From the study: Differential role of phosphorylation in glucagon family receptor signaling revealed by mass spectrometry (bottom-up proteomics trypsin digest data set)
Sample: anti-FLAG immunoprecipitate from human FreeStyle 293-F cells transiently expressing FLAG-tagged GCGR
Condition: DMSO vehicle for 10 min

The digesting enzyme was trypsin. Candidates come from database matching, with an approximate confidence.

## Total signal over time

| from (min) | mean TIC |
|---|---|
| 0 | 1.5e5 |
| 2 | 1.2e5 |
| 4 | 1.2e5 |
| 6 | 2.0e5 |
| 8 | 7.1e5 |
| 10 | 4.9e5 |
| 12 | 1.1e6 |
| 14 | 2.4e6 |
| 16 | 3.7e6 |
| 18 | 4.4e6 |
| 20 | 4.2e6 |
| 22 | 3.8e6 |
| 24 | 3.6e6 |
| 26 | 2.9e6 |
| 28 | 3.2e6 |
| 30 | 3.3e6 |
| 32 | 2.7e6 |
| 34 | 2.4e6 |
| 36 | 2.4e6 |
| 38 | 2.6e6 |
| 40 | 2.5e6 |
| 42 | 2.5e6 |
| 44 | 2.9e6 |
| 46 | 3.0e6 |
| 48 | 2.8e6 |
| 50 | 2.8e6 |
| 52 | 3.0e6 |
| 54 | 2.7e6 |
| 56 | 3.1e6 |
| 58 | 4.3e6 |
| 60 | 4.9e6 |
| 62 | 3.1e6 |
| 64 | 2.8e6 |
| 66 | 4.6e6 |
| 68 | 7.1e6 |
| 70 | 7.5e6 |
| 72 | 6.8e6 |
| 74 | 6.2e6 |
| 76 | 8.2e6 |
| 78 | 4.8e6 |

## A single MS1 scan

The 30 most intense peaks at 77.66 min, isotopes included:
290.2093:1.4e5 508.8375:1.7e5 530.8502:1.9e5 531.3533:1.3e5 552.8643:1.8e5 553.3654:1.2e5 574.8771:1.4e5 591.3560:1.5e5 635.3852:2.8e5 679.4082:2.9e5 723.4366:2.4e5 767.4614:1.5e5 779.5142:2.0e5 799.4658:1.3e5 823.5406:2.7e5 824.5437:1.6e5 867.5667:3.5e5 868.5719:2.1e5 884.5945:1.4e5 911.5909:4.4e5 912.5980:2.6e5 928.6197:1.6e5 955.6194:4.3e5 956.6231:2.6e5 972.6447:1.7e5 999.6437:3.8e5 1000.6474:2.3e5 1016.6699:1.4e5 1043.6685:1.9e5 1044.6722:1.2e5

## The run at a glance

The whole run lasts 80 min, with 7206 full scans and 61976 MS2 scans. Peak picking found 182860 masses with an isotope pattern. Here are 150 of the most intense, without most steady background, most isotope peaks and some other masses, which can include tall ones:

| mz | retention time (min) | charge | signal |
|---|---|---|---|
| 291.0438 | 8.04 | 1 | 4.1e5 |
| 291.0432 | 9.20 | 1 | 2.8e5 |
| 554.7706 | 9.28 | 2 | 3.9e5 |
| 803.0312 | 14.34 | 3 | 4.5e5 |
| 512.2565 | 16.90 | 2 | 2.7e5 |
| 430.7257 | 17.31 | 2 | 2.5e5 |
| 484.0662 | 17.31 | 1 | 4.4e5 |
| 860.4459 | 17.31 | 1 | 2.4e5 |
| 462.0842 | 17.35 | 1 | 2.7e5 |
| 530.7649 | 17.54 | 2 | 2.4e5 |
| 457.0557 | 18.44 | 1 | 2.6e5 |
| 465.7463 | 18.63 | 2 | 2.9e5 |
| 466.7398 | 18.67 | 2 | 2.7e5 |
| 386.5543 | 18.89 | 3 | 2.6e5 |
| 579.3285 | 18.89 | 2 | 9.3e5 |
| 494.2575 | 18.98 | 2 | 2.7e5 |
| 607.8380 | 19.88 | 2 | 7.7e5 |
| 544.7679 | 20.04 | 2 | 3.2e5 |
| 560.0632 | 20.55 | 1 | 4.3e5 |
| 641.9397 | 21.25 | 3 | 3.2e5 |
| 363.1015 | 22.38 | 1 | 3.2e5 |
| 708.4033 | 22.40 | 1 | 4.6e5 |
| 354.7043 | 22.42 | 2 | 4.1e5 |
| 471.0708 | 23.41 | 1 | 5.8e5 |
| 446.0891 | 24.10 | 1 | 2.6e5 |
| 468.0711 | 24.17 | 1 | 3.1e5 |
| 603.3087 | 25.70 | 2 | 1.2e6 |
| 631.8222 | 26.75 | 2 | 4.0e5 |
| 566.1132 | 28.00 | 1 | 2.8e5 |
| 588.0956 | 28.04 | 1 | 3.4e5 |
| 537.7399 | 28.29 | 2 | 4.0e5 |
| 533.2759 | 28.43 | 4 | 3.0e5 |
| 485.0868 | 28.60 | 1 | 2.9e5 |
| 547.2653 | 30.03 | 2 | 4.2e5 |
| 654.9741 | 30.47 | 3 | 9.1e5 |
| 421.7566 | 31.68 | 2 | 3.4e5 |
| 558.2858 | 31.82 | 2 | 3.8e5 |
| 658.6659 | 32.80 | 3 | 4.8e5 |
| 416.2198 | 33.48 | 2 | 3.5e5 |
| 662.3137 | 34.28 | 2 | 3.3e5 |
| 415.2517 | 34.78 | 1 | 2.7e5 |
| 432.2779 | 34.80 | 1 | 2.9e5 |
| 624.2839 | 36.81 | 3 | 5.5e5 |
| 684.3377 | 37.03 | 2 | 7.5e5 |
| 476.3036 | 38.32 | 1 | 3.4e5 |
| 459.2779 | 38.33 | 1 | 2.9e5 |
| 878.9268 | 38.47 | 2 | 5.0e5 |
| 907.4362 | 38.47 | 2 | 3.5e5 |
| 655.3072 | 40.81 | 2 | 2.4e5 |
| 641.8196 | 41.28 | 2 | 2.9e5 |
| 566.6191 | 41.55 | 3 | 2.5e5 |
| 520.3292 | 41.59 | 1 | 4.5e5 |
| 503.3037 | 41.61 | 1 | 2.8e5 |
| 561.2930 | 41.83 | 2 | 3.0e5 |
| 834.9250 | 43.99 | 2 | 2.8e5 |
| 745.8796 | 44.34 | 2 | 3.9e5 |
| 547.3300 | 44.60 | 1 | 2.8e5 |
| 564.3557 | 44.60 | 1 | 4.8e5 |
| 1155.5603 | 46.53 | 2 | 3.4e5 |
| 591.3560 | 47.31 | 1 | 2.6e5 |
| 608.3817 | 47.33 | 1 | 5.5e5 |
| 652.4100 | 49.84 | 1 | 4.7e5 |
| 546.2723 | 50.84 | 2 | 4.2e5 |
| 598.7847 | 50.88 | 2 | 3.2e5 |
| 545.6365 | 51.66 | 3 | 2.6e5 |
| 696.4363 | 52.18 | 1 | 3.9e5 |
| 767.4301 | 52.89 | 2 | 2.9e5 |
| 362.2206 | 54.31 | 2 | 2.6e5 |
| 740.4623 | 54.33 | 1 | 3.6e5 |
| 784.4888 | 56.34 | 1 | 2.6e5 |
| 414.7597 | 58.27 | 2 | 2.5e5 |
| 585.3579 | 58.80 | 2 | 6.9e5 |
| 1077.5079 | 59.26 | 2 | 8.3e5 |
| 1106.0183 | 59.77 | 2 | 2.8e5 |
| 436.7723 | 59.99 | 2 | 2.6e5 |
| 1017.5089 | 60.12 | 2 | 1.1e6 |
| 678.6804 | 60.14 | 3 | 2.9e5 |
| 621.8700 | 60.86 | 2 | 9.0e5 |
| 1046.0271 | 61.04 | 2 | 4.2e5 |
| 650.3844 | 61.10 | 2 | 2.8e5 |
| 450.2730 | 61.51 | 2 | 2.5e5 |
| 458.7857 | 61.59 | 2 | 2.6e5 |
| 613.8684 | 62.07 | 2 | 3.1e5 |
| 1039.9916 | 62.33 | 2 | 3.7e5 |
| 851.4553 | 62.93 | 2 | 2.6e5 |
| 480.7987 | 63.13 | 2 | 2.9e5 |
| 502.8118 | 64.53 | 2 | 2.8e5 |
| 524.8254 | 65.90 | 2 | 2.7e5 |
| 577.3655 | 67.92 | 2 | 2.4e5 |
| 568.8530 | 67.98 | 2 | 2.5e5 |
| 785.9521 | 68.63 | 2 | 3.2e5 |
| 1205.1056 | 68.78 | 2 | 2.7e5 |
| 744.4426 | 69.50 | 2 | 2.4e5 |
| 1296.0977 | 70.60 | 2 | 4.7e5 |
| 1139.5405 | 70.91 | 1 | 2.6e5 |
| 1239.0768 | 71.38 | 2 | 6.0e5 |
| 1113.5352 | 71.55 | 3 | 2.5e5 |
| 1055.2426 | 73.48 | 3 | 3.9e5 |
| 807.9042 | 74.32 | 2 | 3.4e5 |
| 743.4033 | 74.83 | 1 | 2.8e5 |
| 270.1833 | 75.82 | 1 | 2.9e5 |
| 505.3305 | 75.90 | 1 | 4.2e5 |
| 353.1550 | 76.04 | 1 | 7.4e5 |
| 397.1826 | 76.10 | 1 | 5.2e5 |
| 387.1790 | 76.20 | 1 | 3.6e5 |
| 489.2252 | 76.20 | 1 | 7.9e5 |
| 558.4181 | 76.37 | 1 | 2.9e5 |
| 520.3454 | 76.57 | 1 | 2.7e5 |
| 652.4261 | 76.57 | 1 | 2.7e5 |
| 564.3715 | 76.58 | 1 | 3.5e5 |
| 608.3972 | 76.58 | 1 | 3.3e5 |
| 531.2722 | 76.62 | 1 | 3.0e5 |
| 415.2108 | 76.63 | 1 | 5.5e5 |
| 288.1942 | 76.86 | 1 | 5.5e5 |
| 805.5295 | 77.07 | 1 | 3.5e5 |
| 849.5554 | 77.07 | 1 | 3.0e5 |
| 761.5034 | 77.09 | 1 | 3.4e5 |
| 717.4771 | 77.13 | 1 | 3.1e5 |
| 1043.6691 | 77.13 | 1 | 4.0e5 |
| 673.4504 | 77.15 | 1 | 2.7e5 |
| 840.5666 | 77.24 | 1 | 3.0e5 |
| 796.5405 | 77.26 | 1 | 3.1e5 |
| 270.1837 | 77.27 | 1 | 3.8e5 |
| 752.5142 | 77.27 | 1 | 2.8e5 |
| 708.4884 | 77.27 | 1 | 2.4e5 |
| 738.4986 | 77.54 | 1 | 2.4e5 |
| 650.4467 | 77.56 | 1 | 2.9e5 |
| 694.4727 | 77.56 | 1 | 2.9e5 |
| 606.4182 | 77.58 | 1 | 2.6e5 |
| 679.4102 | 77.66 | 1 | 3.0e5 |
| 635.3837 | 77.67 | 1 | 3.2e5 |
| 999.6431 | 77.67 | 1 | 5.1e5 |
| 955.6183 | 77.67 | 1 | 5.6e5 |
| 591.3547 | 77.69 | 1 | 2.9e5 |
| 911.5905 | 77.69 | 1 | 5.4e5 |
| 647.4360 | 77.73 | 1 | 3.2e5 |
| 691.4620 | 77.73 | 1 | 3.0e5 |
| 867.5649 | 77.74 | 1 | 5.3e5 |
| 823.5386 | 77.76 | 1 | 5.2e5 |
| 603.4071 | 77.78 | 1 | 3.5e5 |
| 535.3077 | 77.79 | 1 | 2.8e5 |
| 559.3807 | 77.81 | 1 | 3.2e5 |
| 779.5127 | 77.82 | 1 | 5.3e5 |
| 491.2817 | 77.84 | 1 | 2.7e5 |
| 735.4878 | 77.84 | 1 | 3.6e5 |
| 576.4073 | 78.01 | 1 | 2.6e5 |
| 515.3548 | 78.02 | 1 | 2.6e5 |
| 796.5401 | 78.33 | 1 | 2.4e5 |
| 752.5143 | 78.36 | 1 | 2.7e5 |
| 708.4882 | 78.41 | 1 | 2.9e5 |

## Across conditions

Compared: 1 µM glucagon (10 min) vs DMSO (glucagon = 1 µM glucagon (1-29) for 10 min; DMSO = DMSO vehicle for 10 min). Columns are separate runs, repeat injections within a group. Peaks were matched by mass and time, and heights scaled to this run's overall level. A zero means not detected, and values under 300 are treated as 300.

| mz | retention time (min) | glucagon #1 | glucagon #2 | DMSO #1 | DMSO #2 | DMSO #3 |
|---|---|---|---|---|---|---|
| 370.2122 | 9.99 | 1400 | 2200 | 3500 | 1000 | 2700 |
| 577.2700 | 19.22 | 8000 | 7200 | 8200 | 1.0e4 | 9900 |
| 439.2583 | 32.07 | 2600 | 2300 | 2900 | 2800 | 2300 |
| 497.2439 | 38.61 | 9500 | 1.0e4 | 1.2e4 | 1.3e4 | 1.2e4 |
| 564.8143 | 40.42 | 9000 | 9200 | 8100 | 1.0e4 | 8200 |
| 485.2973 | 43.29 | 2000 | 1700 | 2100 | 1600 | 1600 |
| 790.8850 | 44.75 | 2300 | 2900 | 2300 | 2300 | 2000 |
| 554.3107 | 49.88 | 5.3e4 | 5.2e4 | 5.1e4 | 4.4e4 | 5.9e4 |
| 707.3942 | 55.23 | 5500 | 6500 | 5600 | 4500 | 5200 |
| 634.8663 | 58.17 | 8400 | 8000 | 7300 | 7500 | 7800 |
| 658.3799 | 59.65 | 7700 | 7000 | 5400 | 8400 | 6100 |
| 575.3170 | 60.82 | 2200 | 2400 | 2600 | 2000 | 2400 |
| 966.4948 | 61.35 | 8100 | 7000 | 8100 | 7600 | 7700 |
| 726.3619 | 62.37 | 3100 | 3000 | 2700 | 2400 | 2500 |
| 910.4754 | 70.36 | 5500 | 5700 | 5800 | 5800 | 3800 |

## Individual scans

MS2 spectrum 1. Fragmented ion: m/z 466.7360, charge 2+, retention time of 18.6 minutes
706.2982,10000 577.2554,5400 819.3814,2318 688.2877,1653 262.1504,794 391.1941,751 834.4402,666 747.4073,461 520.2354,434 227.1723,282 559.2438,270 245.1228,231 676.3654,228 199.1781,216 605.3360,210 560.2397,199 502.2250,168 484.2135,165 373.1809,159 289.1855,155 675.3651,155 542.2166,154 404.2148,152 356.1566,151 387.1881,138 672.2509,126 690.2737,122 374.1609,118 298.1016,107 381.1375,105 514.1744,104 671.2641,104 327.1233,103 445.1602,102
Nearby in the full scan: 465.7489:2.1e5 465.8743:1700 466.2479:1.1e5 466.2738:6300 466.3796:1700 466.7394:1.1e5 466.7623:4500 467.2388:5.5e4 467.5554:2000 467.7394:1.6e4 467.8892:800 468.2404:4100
Peak identities:
y6: 706.2982
y5: 577.2554
y7: 819.3814
y6-H2O: 688.2877
y2: 262.1504
y3: 391.1941
y4: 520.2354
b2: 227.1723
y5-H2O: 559.2438
y2-NH3: 245.1228
a2: 199.1781
y4-H2O: 502.2250
y3-H2O: 373.1809
Suggested sequence: LLEGEESR
Reliability: secure
From: Keratin, type II cytoskeletal 1 (KRT1, P04264) (or a close relative), a common contaminant

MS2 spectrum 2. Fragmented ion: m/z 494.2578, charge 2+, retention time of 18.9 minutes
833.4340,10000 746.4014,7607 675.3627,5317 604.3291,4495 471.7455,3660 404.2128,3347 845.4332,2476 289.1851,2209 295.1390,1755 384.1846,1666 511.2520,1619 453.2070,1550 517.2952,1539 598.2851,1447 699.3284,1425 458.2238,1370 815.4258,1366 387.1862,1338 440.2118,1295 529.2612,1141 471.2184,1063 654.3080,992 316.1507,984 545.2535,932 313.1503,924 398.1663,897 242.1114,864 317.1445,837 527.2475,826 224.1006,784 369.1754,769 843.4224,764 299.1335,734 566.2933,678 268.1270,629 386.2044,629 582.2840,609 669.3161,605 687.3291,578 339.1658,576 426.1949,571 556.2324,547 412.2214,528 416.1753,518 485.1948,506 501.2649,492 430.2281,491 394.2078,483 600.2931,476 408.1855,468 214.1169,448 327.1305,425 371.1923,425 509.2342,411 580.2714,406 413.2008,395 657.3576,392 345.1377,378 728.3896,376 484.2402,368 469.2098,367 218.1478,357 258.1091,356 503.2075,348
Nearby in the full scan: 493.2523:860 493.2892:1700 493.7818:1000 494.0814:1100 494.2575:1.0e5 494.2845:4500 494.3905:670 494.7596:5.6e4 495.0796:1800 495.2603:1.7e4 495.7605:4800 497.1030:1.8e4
Peak identities:
y4: 404.2128
y3: 289.1851
b5-H2O: 453.2070
y5: 517.2952
b7: 699.3284
y4-NH3: 387.1862
b5: 471.2184
b6-H2O: 566.2933
y4-H2O: 386.2044
y9++: 430.2281
y2: 218.1478
Suggested sequence: QAAEALDAAK
Reliability: secure
From: Intestinal-type alkaline phosphatase (ALPI, P09923)

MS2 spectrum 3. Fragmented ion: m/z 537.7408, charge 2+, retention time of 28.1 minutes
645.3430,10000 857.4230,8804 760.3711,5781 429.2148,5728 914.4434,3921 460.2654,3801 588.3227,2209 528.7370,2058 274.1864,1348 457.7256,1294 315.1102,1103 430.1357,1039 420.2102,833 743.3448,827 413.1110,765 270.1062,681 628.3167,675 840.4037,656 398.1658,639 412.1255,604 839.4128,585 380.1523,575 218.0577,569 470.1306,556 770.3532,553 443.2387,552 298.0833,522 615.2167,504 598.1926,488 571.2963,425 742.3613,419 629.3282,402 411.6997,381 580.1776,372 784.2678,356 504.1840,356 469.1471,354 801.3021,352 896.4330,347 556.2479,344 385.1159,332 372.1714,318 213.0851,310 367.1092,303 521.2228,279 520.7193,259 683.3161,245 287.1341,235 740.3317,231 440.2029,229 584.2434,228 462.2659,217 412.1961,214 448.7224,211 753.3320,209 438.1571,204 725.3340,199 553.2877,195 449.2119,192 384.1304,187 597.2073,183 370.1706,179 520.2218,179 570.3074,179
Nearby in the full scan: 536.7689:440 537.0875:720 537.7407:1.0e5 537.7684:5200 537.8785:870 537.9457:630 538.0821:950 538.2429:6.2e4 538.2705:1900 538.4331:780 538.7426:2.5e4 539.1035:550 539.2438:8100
Peak identities:
y5: 645.3430
y7: 857.4230
y6: 760.3711
y7++: 429.2148
y8: 914.4434
y3: 460.2654
y4: 588.3227
parent-H2O++: 528.7370
y2: 274.1864
y8++: 457.7256
b3: 315.1102
b4: 430.1357
y7-H2O++: 420.2102
y6-NH3: 743.3448
int(GPD): 270.1062
y5-NH3: 628.3167
y7-NH3: 840.4037
int(PDGQ): 398.1658
b4-H2O: 412.1255
y7-H2O: 839.4128
b2: 218.0577
y3-NH3: 443.2387
b6: 615.2167
b6-NH3: 598.1926
y4-NH3: 571.2963
y6-H2O: 742.3613
b7-NH3: 784.2678
b5-H2O: 469.1471
b7: 801.3021
y8-H2O: 896.4330
y6-NH3++: 372.1714
int(PD): 213.0851
int(PDGQWV): 683.3161
int(PDGQW): 584.2434
y8-H2O++: 448.7224
y8-NH3++: 449.2119
b6-H2O: 597.2073
Suggested sequence: C[Carbamidomethyl]GPDGQWVR
Reliability: secure
From: Glucagon receptor (GCGR, P47871)

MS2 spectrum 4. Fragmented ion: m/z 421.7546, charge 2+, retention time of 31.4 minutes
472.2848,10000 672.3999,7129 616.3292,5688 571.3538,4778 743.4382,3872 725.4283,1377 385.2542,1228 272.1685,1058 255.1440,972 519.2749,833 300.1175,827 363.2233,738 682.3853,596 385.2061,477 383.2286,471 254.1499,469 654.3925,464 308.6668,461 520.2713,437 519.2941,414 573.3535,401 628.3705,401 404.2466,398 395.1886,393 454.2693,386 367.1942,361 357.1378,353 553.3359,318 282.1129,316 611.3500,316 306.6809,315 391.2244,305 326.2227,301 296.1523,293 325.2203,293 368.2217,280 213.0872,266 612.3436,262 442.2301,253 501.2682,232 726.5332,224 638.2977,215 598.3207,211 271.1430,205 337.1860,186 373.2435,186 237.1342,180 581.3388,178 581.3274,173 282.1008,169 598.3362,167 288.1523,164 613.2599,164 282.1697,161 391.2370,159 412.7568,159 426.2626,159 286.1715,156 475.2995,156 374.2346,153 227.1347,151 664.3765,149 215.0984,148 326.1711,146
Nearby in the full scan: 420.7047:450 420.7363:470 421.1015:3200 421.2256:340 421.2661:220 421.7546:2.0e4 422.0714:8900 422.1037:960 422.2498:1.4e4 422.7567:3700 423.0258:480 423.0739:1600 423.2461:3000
Peak identities:
y4: 472.2848
y6: 672.3999
y5: 571.3538
y7: 743.4382
y7-H2O: 725.4283
y3: 385.2542
y2: 272.1685
y2-NH3: 255.1440
b3-H2O: 254.1499
y6-H2O: 654.3925
b6-H2O: 553.3359
int(TVS): 288.1523
Suggested sequence: VATVSLPR
Reliability: secure
From: Trypsin (P00761, Sus scrofa), a common contaminant

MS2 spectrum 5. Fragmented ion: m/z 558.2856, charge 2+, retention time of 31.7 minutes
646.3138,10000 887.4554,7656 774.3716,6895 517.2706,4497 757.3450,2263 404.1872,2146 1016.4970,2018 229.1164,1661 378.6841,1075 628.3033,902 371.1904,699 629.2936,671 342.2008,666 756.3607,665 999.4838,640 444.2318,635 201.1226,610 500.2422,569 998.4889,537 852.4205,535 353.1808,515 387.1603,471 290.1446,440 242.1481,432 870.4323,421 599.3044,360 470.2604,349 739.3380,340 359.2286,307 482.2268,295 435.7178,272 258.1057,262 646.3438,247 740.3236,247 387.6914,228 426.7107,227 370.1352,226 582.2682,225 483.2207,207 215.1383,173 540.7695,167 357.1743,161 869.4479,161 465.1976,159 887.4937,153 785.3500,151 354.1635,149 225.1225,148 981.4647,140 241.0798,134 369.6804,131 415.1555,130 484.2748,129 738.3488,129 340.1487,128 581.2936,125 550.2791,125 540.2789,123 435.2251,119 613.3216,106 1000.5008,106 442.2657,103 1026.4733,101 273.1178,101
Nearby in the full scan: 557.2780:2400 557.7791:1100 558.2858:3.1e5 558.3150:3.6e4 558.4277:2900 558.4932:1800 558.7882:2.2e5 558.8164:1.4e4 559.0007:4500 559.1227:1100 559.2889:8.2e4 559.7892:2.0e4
Peak identities:
y5: 646.3138
y7: 887.4554
y6: 774.3716
y4: 517.2706
y6-NH3: 757.3450
y3: 404.1872
y8: 1016.4970
b2: 229.1164
y6-H2O++: 378.6841
y5-H2O: 628.3033
int(ELQ): 371.1904
b3: 342.2008
y6-H2O: 756.3607
y8-H2O 13C: 999.4838
y7++: 444.2318
a2: 201.1226
y4-NH3: 500.2422
y8-H2O: 998.4889
int(ELQ-H2O): 353.1808
y3-NH3: 387.1603
y2: 290.1446
int(LQ): 242.1481
y7-NH3: 870.4323
b5: 599.3044
b4: 470.2604
y7-NH3++: 435.7178
int(QE): 258.1057
y6++: 387.6914
int(ELN): 357.1743
y7-H2O: 869.4479
int(LQEL): 484.2748
b5-H2O: 581.2936
y7-H2O++: 435.2251
a4: 442.2657
y2-NH3: 273.1178
Suggested sequence: VELQELNDR
Reliability: secure
From: Vimentin (VIM, P08670) (or a close relative)

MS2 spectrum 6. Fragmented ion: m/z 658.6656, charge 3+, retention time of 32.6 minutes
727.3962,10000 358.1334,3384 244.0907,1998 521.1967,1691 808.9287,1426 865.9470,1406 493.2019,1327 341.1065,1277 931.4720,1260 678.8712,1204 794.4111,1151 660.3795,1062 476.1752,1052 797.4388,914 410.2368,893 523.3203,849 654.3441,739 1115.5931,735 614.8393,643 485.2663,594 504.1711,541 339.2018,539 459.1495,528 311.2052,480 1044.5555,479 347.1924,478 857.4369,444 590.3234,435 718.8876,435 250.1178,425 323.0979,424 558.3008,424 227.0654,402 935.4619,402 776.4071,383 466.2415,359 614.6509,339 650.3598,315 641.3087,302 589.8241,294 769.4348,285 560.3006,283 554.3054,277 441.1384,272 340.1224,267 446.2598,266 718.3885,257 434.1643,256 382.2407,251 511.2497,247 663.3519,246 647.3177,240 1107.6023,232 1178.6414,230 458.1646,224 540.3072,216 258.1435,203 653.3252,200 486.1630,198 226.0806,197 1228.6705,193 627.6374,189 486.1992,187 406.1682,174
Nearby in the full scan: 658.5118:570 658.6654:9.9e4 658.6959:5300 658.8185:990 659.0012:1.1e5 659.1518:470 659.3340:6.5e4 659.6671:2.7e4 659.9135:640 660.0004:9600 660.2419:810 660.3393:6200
Peak identities:
y14++: 727.3962
b3: 358.1334
b2: 244.0907
b4: 521.1967
y15++: 808.9287
y16++: 865.9470
a4: 493.2019
b3-NH3: 341.1065
y8: 931.4720
y13++: 678.8712
y7: 794.4111
int(PGAIA): 410.2368
int(PGAIAI): 523.3203
y10: 1115.5931
y11++: 614.8393
b4-NH3: 504.1711
int(PGAI): 339.2018
y9: 1044.5555
y3: 347.1924
y16-NH3++: 857.4369
y14-NH3++: 718.8876
y10++: 558.3008
b2-NH3: 227.0654
y7-H2O: 776.4071
y8++: 466.2415
y12++: 650.3598
y5: 560.3006
b3-H2O: 340.1224
y4: 446.2598
y14-H2O++: 718.3885
int(PNVAE): 511.2497
y2-H2O: 258.1435
b2-H2O: 226.0806
y11: 1228.6705
int(QNY): 406.1682
Suggested sequence: DQNYPGAIAIHHPNVAEK
Reliability: secure
From: Protease 1 (P15636, Achromobacter lyticus), a common contaminant

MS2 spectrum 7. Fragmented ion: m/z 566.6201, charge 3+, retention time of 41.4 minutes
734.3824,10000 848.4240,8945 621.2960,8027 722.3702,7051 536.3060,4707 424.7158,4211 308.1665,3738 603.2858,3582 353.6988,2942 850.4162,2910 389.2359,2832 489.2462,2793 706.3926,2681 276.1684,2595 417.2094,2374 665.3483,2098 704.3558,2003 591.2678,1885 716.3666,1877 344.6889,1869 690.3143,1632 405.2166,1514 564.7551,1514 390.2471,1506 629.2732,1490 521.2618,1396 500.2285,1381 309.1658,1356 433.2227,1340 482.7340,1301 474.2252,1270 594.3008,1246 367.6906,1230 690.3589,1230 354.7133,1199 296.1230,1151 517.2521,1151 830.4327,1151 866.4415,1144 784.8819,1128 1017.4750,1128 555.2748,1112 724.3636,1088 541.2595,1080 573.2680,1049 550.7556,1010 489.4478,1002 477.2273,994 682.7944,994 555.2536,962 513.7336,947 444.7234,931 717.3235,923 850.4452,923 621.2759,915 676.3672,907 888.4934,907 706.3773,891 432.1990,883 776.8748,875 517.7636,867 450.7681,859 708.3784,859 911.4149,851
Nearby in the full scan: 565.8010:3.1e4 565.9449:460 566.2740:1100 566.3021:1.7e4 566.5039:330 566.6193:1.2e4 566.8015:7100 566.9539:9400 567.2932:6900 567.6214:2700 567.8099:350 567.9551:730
Peak identities:
b7: 734.3824
b8: 848.4240
b6: 621.2960
y6: 722.3702
y4: 536.3060
b8++: 424.7158
b3: 308.1665
b6-H2O: 603.2858
y7: 850.4162
y3: 389.2359
int(FK): 276.1684
y7-NH3++: 417.2094
y5: 665.3483
y6-H2O: 704.3558
b7-H2O: 716.3666
b4: 405.2166
y8++: 482.7340
y8-NH3++: 474.2252
b7++: 367.6906
b10++: 517.2521
int(PDTLN): 541.2595
b11-NH3++: 573.2680
Suggested sequence: LGHPDTLNQGEFKEL
Reliability: secure
From: Protein S100-A9 (S100A9, P06702)

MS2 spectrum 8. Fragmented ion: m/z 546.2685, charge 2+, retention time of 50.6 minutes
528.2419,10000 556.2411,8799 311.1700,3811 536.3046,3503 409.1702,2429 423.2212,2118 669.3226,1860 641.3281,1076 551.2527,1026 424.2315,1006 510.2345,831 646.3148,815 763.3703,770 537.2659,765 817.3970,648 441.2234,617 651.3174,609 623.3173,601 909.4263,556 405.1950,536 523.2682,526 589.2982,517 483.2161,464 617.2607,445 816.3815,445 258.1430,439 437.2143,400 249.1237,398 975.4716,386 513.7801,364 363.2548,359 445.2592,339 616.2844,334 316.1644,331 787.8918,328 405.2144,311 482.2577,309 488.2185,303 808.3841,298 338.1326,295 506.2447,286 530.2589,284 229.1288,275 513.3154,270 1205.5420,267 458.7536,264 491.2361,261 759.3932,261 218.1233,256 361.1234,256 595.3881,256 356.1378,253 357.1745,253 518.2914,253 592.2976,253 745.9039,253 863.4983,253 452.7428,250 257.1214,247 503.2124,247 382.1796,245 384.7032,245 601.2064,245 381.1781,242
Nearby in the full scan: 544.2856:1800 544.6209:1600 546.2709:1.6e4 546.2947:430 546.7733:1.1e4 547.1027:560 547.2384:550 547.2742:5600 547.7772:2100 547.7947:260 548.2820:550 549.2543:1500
Peak identities:
a5: 528.2419
b5: 556.2411
y4: 536.3046
y3: 423.2212
b6: 669.3226
parent-H2O++: 537.2659
b6-H2O: 651.3174
b7: 816.3815
y2-H2O: 258.1430
y3-H2O: 405.2144
y4-H2O: 518.2914
Suggested sequence: SPEQNLFEK
Reliability: favoured
From: Pannexin-2 (PANX2, Q96RD6), if the peptide is right

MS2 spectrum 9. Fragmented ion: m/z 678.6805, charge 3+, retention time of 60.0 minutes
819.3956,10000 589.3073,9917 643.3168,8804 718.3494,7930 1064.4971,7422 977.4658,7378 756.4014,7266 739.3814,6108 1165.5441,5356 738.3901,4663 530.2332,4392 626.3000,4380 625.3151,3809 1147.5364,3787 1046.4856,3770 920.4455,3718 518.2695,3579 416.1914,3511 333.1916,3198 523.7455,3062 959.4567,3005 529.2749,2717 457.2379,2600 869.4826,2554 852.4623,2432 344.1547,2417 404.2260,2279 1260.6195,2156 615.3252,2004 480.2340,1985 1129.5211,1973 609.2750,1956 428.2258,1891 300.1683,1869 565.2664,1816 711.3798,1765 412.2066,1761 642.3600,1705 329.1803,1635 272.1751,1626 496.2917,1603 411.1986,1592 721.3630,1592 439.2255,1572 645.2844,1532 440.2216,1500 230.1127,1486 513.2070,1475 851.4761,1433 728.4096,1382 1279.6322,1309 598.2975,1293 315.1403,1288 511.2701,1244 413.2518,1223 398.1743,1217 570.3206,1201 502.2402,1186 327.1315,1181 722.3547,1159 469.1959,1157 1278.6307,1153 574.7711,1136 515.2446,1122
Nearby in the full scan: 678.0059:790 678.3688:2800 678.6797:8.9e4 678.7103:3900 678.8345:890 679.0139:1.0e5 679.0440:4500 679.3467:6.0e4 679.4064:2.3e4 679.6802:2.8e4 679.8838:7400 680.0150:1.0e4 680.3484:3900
Peak identities:
y7: 819.3956
y5: 589.3073
b5: 643.3168
y6: 718.3494
y10: 1064.4971
y9: 977.4658
b6: 756.4014
b6-NH3: 739.3814
y11: 1165.5441
b6-H2O: 738.3901
int(NTQW): 530.2332
y11-H2O: 1147.5364
y10-H2O: 1046.4856
y8: 920.4455
y4: 518.2695
int(TQW): 416.1914
y2: 333.1916
y10-H2O++: 523.7455
y9-H2O: 959.4567
int(TQWL): 529.2749
b4: 457.2379
b7: 869.4826
b7-NH3: 852.4623
int(NTQ): 344.1547
y3: 404.2260
y12-H2O: 1260.6195
a5: 615.3252
y9-H2O++: 480.2340
int(QWL): 428.2258
int(WL): 300.1683
b3: 329.1803
int(WL-CO): 272.1751
b4-H2O: 439.2255
int(TQ): 230.1127
b7-H2O: 851.4761
a6: 728.4096
y12 13C: 1279.6322
int(WLL): 413.2518
y12: 1278.6307
Suggested sequence: INTQWLLTSGTTEANAWK
Reliability: secure
From: Streptavidin (P22629, Streptomyces avidinii), a common contaminant

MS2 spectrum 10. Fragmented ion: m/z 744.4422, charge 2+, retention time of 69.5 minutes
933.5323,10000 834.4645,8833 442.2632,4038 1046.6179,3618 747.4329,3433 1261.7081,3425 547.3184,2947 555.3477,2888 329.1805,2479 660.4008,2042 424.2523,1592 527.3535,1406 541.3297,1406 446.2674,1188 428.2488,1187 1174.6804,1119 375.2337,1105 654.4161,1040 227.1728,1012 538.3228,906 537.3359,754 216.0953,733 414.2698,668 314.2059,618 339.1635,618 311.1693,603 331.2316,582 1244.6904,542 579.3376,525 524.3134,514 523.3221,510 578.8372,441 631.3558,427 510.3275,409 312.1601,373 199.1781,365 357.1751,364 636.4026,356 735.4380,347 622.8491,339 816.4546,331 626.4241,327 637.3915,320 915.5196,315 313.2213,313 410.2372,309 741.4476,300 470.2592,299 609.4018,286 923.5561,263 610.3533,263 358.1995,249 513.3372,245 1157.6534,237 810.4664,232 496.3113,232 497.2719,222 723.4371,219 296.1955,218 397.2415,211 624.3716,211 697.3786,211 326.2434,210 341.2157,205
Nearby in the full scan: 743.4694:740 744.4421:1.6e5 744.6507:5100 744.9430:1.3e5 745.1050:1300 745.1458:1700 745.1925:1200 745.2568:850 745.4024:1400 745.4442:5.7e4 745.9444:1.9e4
Peak identities:
y9: 933.5323
y8: 834.4645
b4: 442.2632
y10: 1046.6179
y7: 747.4329
y12: 1261.7081
y5: 547.3184
b5: 555.3477
int(ISQ): 329.1805
y6: 660.4008
b4-H2O: 424.2523
a5: 527.3535
y4: 446.2674
int(SQIV): 428.2488
y11: 1174.6804
y3: 375.2337
b6: 654.4161
b2: 227.1728
b5-NH3: 538.3228
b5-H2O: 537.3359
int(SQ): 216.0953
a4: 414.2698
b3: 314.2059
int(ISQ-H2O): 311.1693
y12-NH3: 1244.6904
y11-H2O++ 13C: 579.3376
y11-H2O++: 578.8372
y12++: 631.3558
a2: 199.1781
b6-H2O: 636.4026
parent-H2O++: 735.4380
y12-NH3++: 622.8491
y8-H2O: 816.4546
a6: 626.4241
b6-NH3: 637.3915
y9-H2O: 915.5196
b7: 741.4476
b9-H2O: 923.5561
y11-NH3: 1157.6534
b8-H2O: 810.4664
b7-H2O: 723.4371
b3-H2O: 296.1955
int(QIV): 341.2157
Suggested sequence: LISQIVSSITASLR
Reliability: secure
From: Tubulin alpha-1B chain (TUBA1B, P68363) (or a close relative)

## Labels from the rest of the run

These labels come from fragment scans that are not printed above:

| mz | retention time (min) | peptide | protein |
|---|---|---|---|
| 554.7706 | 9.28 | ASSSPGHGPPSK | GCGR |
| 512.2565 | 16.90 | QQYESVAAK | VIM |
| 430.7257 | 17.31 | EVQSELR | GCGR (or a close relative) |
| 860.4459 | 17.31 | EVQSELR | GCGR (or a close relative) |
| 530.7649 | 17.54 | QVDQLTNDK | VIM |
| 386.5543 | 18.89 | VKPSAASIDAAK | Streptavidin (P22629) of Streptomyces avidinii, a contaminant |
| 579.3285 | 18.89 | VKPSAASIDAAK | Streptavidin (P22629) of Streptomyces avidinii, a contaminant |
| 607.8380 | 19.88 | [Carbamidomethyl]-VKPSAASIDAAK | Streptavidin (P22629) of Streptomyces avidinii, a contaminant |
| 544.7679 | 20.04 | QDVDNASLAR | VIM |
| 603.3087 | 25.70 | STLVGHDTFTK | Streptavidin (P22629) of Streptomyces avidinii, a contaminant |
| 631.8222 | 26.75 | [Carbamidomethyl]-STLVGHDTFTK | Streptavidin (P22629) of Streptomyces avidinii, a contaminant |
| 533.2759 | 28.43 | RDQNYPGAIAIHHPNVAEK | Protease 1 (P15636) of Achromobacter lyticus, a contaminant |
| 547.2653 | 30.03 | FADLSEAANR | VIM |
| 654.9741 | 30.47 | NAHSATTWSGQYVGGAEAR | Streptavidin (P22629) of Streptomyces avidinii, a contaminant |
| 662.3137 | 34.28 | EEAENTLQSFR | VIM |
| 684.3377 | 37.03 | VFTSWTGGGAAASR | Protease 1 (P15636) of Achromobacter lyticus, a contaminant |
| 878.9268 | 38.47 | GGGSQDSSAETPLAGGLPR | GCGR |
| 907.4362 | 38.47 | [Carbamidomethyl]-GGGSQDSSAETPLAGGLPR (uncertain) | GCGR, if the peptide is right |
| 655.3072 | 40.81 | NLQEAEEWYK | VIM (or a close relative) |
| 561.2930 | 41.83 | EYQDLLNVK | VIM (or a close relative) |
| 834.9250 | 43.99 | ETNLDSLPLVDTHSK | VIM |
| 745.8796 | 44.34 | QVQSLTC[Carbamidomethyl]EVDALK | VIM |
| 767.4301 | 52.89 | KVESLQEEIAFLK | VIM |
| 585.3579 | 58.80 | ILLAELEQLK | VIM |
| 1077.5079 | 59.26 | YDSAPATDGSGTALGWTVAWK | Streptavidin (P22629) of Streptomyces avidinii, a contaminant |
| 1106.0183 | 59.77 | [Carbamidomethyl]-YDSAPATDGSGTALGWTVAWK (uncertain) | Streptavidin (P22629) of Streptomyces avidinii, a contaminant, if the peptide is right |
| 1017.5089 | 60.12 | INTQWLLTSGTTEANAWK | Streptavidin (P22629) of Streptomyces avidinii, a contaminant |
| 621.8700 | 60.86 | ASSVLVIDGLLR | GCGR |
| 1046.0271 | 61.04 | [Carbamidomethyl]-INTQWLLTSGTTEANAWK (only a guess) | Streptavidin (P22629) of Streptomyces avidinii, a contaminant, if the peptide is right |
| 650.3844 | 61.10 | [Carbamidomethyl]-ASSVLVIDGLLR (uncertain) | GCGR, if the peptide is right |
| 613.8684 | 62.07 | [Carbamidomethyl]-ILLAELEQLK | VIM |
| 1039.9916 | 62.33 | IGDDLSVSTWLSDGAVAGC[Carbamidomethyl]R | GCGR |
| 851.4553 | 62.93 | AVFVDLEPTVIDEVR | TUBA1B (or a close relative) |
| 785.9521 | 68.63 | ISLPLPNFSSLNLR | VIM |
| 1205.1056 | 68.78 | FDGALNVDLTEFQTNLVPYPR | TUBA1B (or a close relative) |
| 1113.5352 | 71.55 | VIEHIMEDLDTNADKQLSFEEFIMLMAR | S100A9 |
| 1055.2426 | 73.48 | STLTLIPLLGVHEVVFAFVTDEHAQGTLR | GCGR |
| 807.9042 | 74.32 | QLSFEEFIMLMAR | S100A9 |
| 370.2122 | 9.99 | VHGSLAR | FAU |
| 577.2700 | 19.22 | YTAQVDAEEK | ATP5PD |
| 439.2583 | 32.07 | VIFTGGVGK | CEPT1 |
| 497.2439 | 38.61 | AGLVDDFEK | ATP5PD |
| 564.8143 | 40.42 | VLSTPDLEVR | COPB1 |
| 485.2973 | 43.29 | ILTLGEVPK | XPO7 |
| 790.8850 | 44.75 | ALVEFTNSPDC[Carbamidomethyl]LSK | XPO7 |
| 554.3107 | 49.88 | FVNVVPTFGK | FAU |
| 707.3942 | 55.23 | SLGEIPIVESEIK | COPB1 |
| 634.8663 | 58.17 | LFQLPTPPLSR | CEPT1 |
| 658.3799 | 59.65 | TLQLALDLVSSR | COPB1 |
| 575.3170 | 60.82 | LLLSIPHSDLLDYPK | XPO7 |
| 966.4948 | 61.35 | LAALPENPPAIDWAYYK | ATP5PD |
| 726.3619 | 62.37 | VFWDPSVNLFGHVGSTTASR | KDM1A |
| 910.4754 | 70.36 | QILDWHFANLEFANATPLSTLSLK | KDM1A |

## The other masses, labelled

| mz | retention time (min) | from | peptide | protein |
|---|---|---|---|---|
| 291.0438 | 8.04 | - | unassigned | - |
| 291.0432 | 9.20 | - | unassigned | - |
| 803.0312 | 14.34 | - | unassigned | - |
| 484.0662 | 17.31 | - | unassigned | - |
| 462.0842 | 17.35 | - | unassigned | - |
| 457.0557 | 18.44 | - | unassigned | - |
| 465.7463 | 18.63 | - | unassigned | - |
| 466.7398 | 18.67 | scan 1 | LLEGEESR | KRT1 (or a close relative), a contaminant |
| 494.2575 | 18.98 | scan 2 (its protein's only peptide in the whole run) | QAAEALDAAK | ALPI (rests on one peptide) |
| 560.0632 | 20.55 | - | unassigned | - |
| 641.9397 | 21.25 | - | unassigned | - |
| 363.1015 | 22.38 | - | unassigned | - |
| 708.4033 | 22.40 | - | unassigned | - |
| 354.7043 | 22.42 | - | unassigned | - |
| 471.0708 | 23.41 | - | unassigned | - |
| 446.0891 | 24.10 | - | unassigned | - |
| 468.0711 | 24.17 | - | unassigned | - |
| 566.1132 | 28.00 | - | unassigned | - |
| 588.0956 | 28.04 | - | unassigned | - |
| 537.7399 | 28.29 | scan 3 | C[Carbamidomethyl]GPDGQWVR | GCGR |
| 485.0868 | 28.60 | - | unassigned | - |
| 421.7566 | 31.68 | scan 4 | VATVSLPR | Trypsin (P00761) of Sus scrofa, a contaminant |
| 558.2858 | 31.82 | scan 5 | VELQELNDR | VIM (or a close relative) |
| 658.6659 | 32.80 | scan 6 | DQNYPGAIAIHHPNVAEK | Protease 1 (P15636) of Achromobacter lyticus, a contaminant |
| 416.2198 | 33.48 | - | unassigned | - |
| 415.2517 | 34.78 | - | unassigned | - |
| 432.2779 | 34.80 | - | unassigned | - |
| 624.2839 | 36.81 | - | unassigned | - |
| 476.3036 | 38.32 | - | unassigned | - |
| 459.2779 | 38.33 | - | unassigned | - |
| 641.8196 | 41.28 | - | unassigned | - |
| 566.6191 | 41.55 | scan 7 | LGHPDTLNQGEFKEL | S100A9 |
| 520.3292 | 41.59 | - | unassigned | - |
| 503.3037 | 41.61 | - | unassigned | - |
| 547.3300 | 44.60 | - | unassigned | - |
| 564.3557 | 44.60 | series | probably an ethoxylated polymer, in a series with steps of C2H4O | - |
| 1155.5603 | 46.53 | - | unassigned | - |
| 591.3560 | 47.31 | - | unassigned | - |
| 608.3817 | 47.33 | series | probably an ethoxylated polymer, in a series with steps of C2H4O | - |
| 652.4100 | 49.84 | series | probably an ethoxylated polymer, in a series with steps of C2H4O | - |
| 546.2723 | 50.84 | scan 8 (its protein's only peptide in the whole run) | SPEQNLFEK (uncertain) | PANX2, if the peptide is right (rests on one peptide) |
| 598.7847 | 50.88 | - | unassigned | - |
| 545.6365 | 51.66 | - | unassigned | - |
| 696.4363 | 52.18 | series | probably an ethoxylated polymer, in a series with steps of C2H4O | - |
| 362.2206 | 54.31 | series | probably an ethoxylated polymer, in a series with steps of C2H4O | - |
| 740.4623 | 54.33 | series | probably an ethoxylated polymer, in a series with steps of C2H4O | - |
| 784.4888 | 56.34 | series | probably an ethoxylated polymer, in a series with steps of C2H4O | - |
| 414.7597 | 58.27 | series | probably an ethoxylated polymer, in a series with steps of C2H4O | - |
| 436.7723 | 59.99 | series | probably an ethoxylated polymer, in a series with steps of C2H4O | - |
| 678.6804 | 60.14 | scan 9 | INTQWLLTSGTTEANAWK | Streptavidin (P22629) of Streptomyces avidinii, a contaminant |
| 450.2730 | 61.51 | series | probably an ethoxylated polymer, in a series with steps of C2H4O | - |
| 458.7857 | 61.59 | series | probably an ethoxylated polymer, in a series with steps of C2H4O | - |
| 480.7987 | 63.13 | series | probably an ethoxylated polymer, in a series with steps of C2H4O | - |
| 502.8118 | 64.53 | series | probably an ethoxylated polymer, in a series with steps of C2H4O | - |
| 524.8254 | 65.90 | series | probably an ethoxylated polymer, in a series with steps of C2H4O | - |
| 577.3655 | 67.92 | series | probably an ethoxylated polymer, in a series with steps of C2H4O | - |
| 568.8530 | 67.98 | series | probably an ethoxylated polymer, in a series with steps of C2H4O | - |
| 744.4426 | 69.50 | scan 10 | LISQIVSSITASLR | TUBA1B (or a close relative) |
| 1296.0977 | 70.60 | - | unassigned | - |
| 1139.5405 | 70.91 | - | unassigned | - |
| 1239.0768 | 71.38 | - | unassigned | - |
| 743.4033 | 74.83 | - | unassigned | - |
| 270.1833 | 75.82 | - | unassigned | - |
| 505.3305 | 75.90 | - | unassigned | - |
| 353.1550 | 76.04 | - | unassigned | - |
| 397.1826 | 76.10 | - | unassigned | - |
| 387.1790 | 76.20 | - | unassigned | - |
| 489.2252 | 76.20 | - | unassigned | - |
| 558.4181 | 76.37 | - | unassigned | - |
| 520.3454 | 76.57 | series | probably an ethoxylated polymer, in a series with steps of C2H4O | - |
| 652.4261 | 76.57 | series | probably an ethoxylated polymer, in a series with steps of C2H4O | - |
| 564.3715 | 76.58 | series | probably an ethoxylated polymer, in a series with steps of C2H4O | - |
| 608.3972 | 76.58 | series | probably an ethoxylated polymer, in a series with steps of C2H4O | - |
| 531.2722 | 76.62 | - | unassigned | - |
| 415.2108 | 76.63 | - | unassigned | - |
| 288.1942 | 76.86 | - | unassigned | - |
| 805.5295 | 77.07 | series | probably an ethoxylated polymer, in a series with steps of C2H4O | - |
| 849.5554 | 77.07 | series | probably an ethoxylated polymer, in a series with steps of C2H4O | - |
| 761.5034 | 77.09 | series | probably an ethoxylated polymer, in a series with steps of C2H4O | - |
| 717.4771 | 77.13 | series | probably an ethoxylated polymer, in a series with steps of C2H4O | - |
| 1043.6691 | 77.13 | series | probably an ethoxylated polymer, in a series with steps of C2H4O | - |
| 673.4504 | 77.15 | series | probably an ethoxylated polymer, in a series with steps of C2H4O | - |
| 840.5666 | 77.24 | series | probably an ethoxylated polymer, in a series with steps of C2H4O | - |
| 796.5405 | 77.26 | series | probably an ethoxylated polymer, in a series with steps of C2H4O | - |
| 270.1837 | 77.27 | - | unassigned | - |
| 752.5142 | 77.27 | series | probably an ethoxylated polymer, in a series with steps of C2H4O | - |
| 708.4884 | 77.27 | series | probably an ethoxylated polymer, in a series with steps of C2H4O | - |
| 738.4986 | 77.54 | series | probably an ethoxylated polymer, in a series with steps of C2H4O | - |
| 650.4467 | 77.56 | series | probably an ethoxylated polymer, in a series with steps of C2H4O | - |
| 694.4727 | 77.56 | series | probably an ethoxylated polymer, in a series with steps of C2H4O | - |
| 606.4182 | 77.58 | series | probably an ethoxylated polymer, in a series with steps of C2H4O | - |
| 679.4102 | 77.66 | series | probably an ethoxylated polymer, in a series with steps of C2H4O | - |
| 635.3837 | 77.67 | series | probably an ethoxylated polymer, in a series with steps of C2H4O | - |
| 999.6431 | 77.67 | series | probably an ethoxylated polymer, in a series with steps of C2H4O | - |
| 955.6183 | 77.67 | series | probably an ethoxylated polymer, in a series with steps of C2H4O | - |
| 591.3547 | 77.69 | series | probably an ethoxylated polymer, in a series with steps of C2H4O | - |
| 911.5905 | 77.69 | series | probably an ethoxylated polymer, in a series with steps of C2H4O | - |
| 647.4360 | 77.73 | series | probably an ethoxylated polymer, in a series with steps of C2H4O | - |
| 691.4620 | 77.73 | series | probably an ethoxylated polymer, in a series with steps of C2H4O | - |
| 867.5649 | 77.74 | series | probably an ethoxylated polymer, in a series with steps of C2H4O | - |
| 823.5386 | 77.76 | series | probably an ethoxylated polymer, in a series with steps of C2H4O | - |
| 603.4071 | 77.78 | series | probably an ethoxylated polymer, in a series with steps of C2H4O | - |
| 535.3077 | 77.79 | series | probably an ethoxylated polymer, in a series with steps of C2H4O | - |
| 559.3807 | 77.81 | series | probably an ethoxylated polymer, in a series with steps of C2H4O | - |
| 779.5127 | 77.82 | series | probably an ethoxylated polymer, in a series with steps of C2H4O | - |
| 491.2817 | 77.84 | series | probably an ethoxylated polymer, in a series with steps of C2H4O | - |
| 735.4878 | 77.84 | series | probably an ethoxylated polymer, in a series with steps of C2H4O | - |
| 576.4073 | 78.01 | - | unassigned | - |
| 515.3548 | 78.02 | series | probably an ethoxylated polymer, in a series with steps of C2H4O | - |
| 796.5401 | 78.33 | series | probably an ethoxylated polymer, in a series with steps of C2H4O | - |
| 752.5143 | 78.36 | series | probably an ethoxylated polymer, in a series with steps of C2H4O | - |
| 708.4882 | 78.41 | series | probably an ethoxylated polymer, in a series with steps of C2H4O | - |

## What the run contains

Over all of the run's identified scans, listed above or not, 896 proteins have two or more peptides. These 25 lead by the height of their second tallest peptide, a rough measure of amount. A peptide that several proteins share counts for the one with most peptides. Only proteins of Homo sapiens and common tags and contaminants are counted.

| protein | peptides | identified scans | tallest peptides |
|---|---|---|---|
| Streptavidin (P22629, Streptomyces avidinii), a common contaminant | 45 | 541 | 1.2e6 1.1e6 9.3e5 |
| Glucagon receptor (GCGR, P47871) | 55 | 501 | 9.0e5 5.0e5 4.0e5 |
| Protease 1 (P15636, Achromobacter lyticus), a common contaminant | 37 | 230 | 7.5e5 4.8e5 4.5e5 |
| Vimentin (VIM, P08670) | 59 | 486 | 6.9e5 4.2e5 3.9e5 |
| Protein S100-A9 (S100A9, P06702) | 41 | 210 | 3.4e5 2.9e5 2.5e5 |
| Tubulin alpha-1B chain (TUBA1B, P68363) (or a close relative) | 49 | 280 | 2.7e5 2.6e5 2.4e5 |
| Keratin, type II cytoskeletal 1 (KRT1, P04264), a common contaminant | 85 | 271 | 2.7e5 2.2e5 1.3e5 |
| Keratin, type I cytoskeletal 10 (KRT10, P13645), a common contaminant | 60 | 214 | 2.6e5 2.1e5 1.4e5 |
| Keratin, type II cytoskeletal 6A (KRT6A, P02538), a common contaminant | 77 | 279 | 1.9e5 1.7e5 1.2e5 |
| Tubulin beta chain (TUBB, P07437) | 47 | 313 | 1.9e5 1.5e5 1.2e5 |
| Heat shock 70 kDa protein 1A (HSPA1A, P0DMV8) | 63 | 330 | 2.2e5 1.3e5 1.3e5 |
| Keratin, type I cytoskeletal 16 (KRT16, P08779), a common contaminant | 67 | 252 | 1.6e5 1.3e5 1.1e5 |
| Small ribosomal subunit protein eS19 (RPS19, P39019) | 11 | 60 | 1.5e5 1.3e5 1.0e5 |
| Small ribosomal subunit protein uS13 (RPS18, P62269) | 12 | 68 | 1.3e5 1.2e5 1.1e5 |
| Actin, cytoplasmic 2 (ACTG1, P63261) | 35 | 152 | 2.8e5 1.1e5 7.8e4 |
| Heterogeneous nuclear ribonucleoproteins C1/C2 (HNRNPC, P07910) | 14 | 57 | 1.3e5 1.1e5 4.8e4 |
| Ubiquitin-ribosomal protein eL40 fusion protein (UBA52, P62987) | 8 | 36 | 1.0e5 9.9e4 7.4e4 |
| Lipoamide acyltransferase component of branched-chain alpha-keto acid dehydrogenase complex, mitochondrial (DBT, P11182) | 29 | 185 | 1.1e5 9.5e4 9.0e4 |
| Calmodulin-like protein 5 (CALML5, Q9NZT1), a common contaminant | 12 | 84 | 1.7e5 8.7e4 1.7e4 |
| Albumin (ALB, P02769, Bos taurus), a common contaminant | 42 | 120 | 2.0e5 8.4e4 3.1e4 |
| ATP synthase F(1) complex subunit alpha, mitochondrial (ATP5F1A, P25705) | 33 | 129 | 1.5e5 8.3e4 6.8e4 |
| Keratin, type I cytoskeletal 14 (KRT14, P02533), a common contaminant | 35 | 136 | 8.0e4 7.9e4 6.0e4 |
| Histone H2AX (H2AX, P16104) (or a close relative) | 10 | 31 | 8.8e4 7.9e4 6.9e4 |
| Small ribosomal subunit protein eS25 (RPS25, P62851) | 4 | 23 | 1.0e5 7.8e4 5.4e4 |
| Small ribosomal subunit protein uS7 (RPS5, P46782) | 11 | 36 | 1.2e5 7.5e4 2.5e4 |

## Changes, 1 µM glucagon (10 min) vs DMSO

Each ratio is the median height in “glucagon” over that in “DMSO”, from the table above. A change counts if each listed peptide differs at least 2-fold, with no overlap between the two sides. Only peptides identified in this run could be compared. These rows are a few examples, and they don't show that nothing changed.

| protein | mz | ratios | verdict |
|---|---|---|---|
| Coatomer subunit beta (COPB1, P53618) | 564.8143, 707.3942, 658.3799 | 1.1, 1.2, 1.2 | not clearly different |
| Exportin-7 (XPO7, Q9UIA9) | 575.3170, 790.8850, 485.2973 | 0.96, 1.1, 1.2 | not clearly different |
| Lysine-specific histone demethylase 1A (KDM1A, O60341) | 910.4754, 726.3619 | 0.97, 1.2 | not clearly different |
| Choline/ethanolaminephosphotransferase 1 (CEPT1, Q9Y6K0) | 634.8663, 439.2583 | 1.1, 0.88 | not clearly different |
| Ubiquitin-like FUBI-ribosomal protein eS30 fusion protein (FAU, P62861) | 554.3107, 370.2122 | 1, 0.667 | not clearly different |
| ATP synthase peripheral stalk subunit d, mitochondrial (ATP5PD, O75947) | 497.2439, 577.2700, 966.4948 | 0.81, 0.77, 0.98 | not clearly different |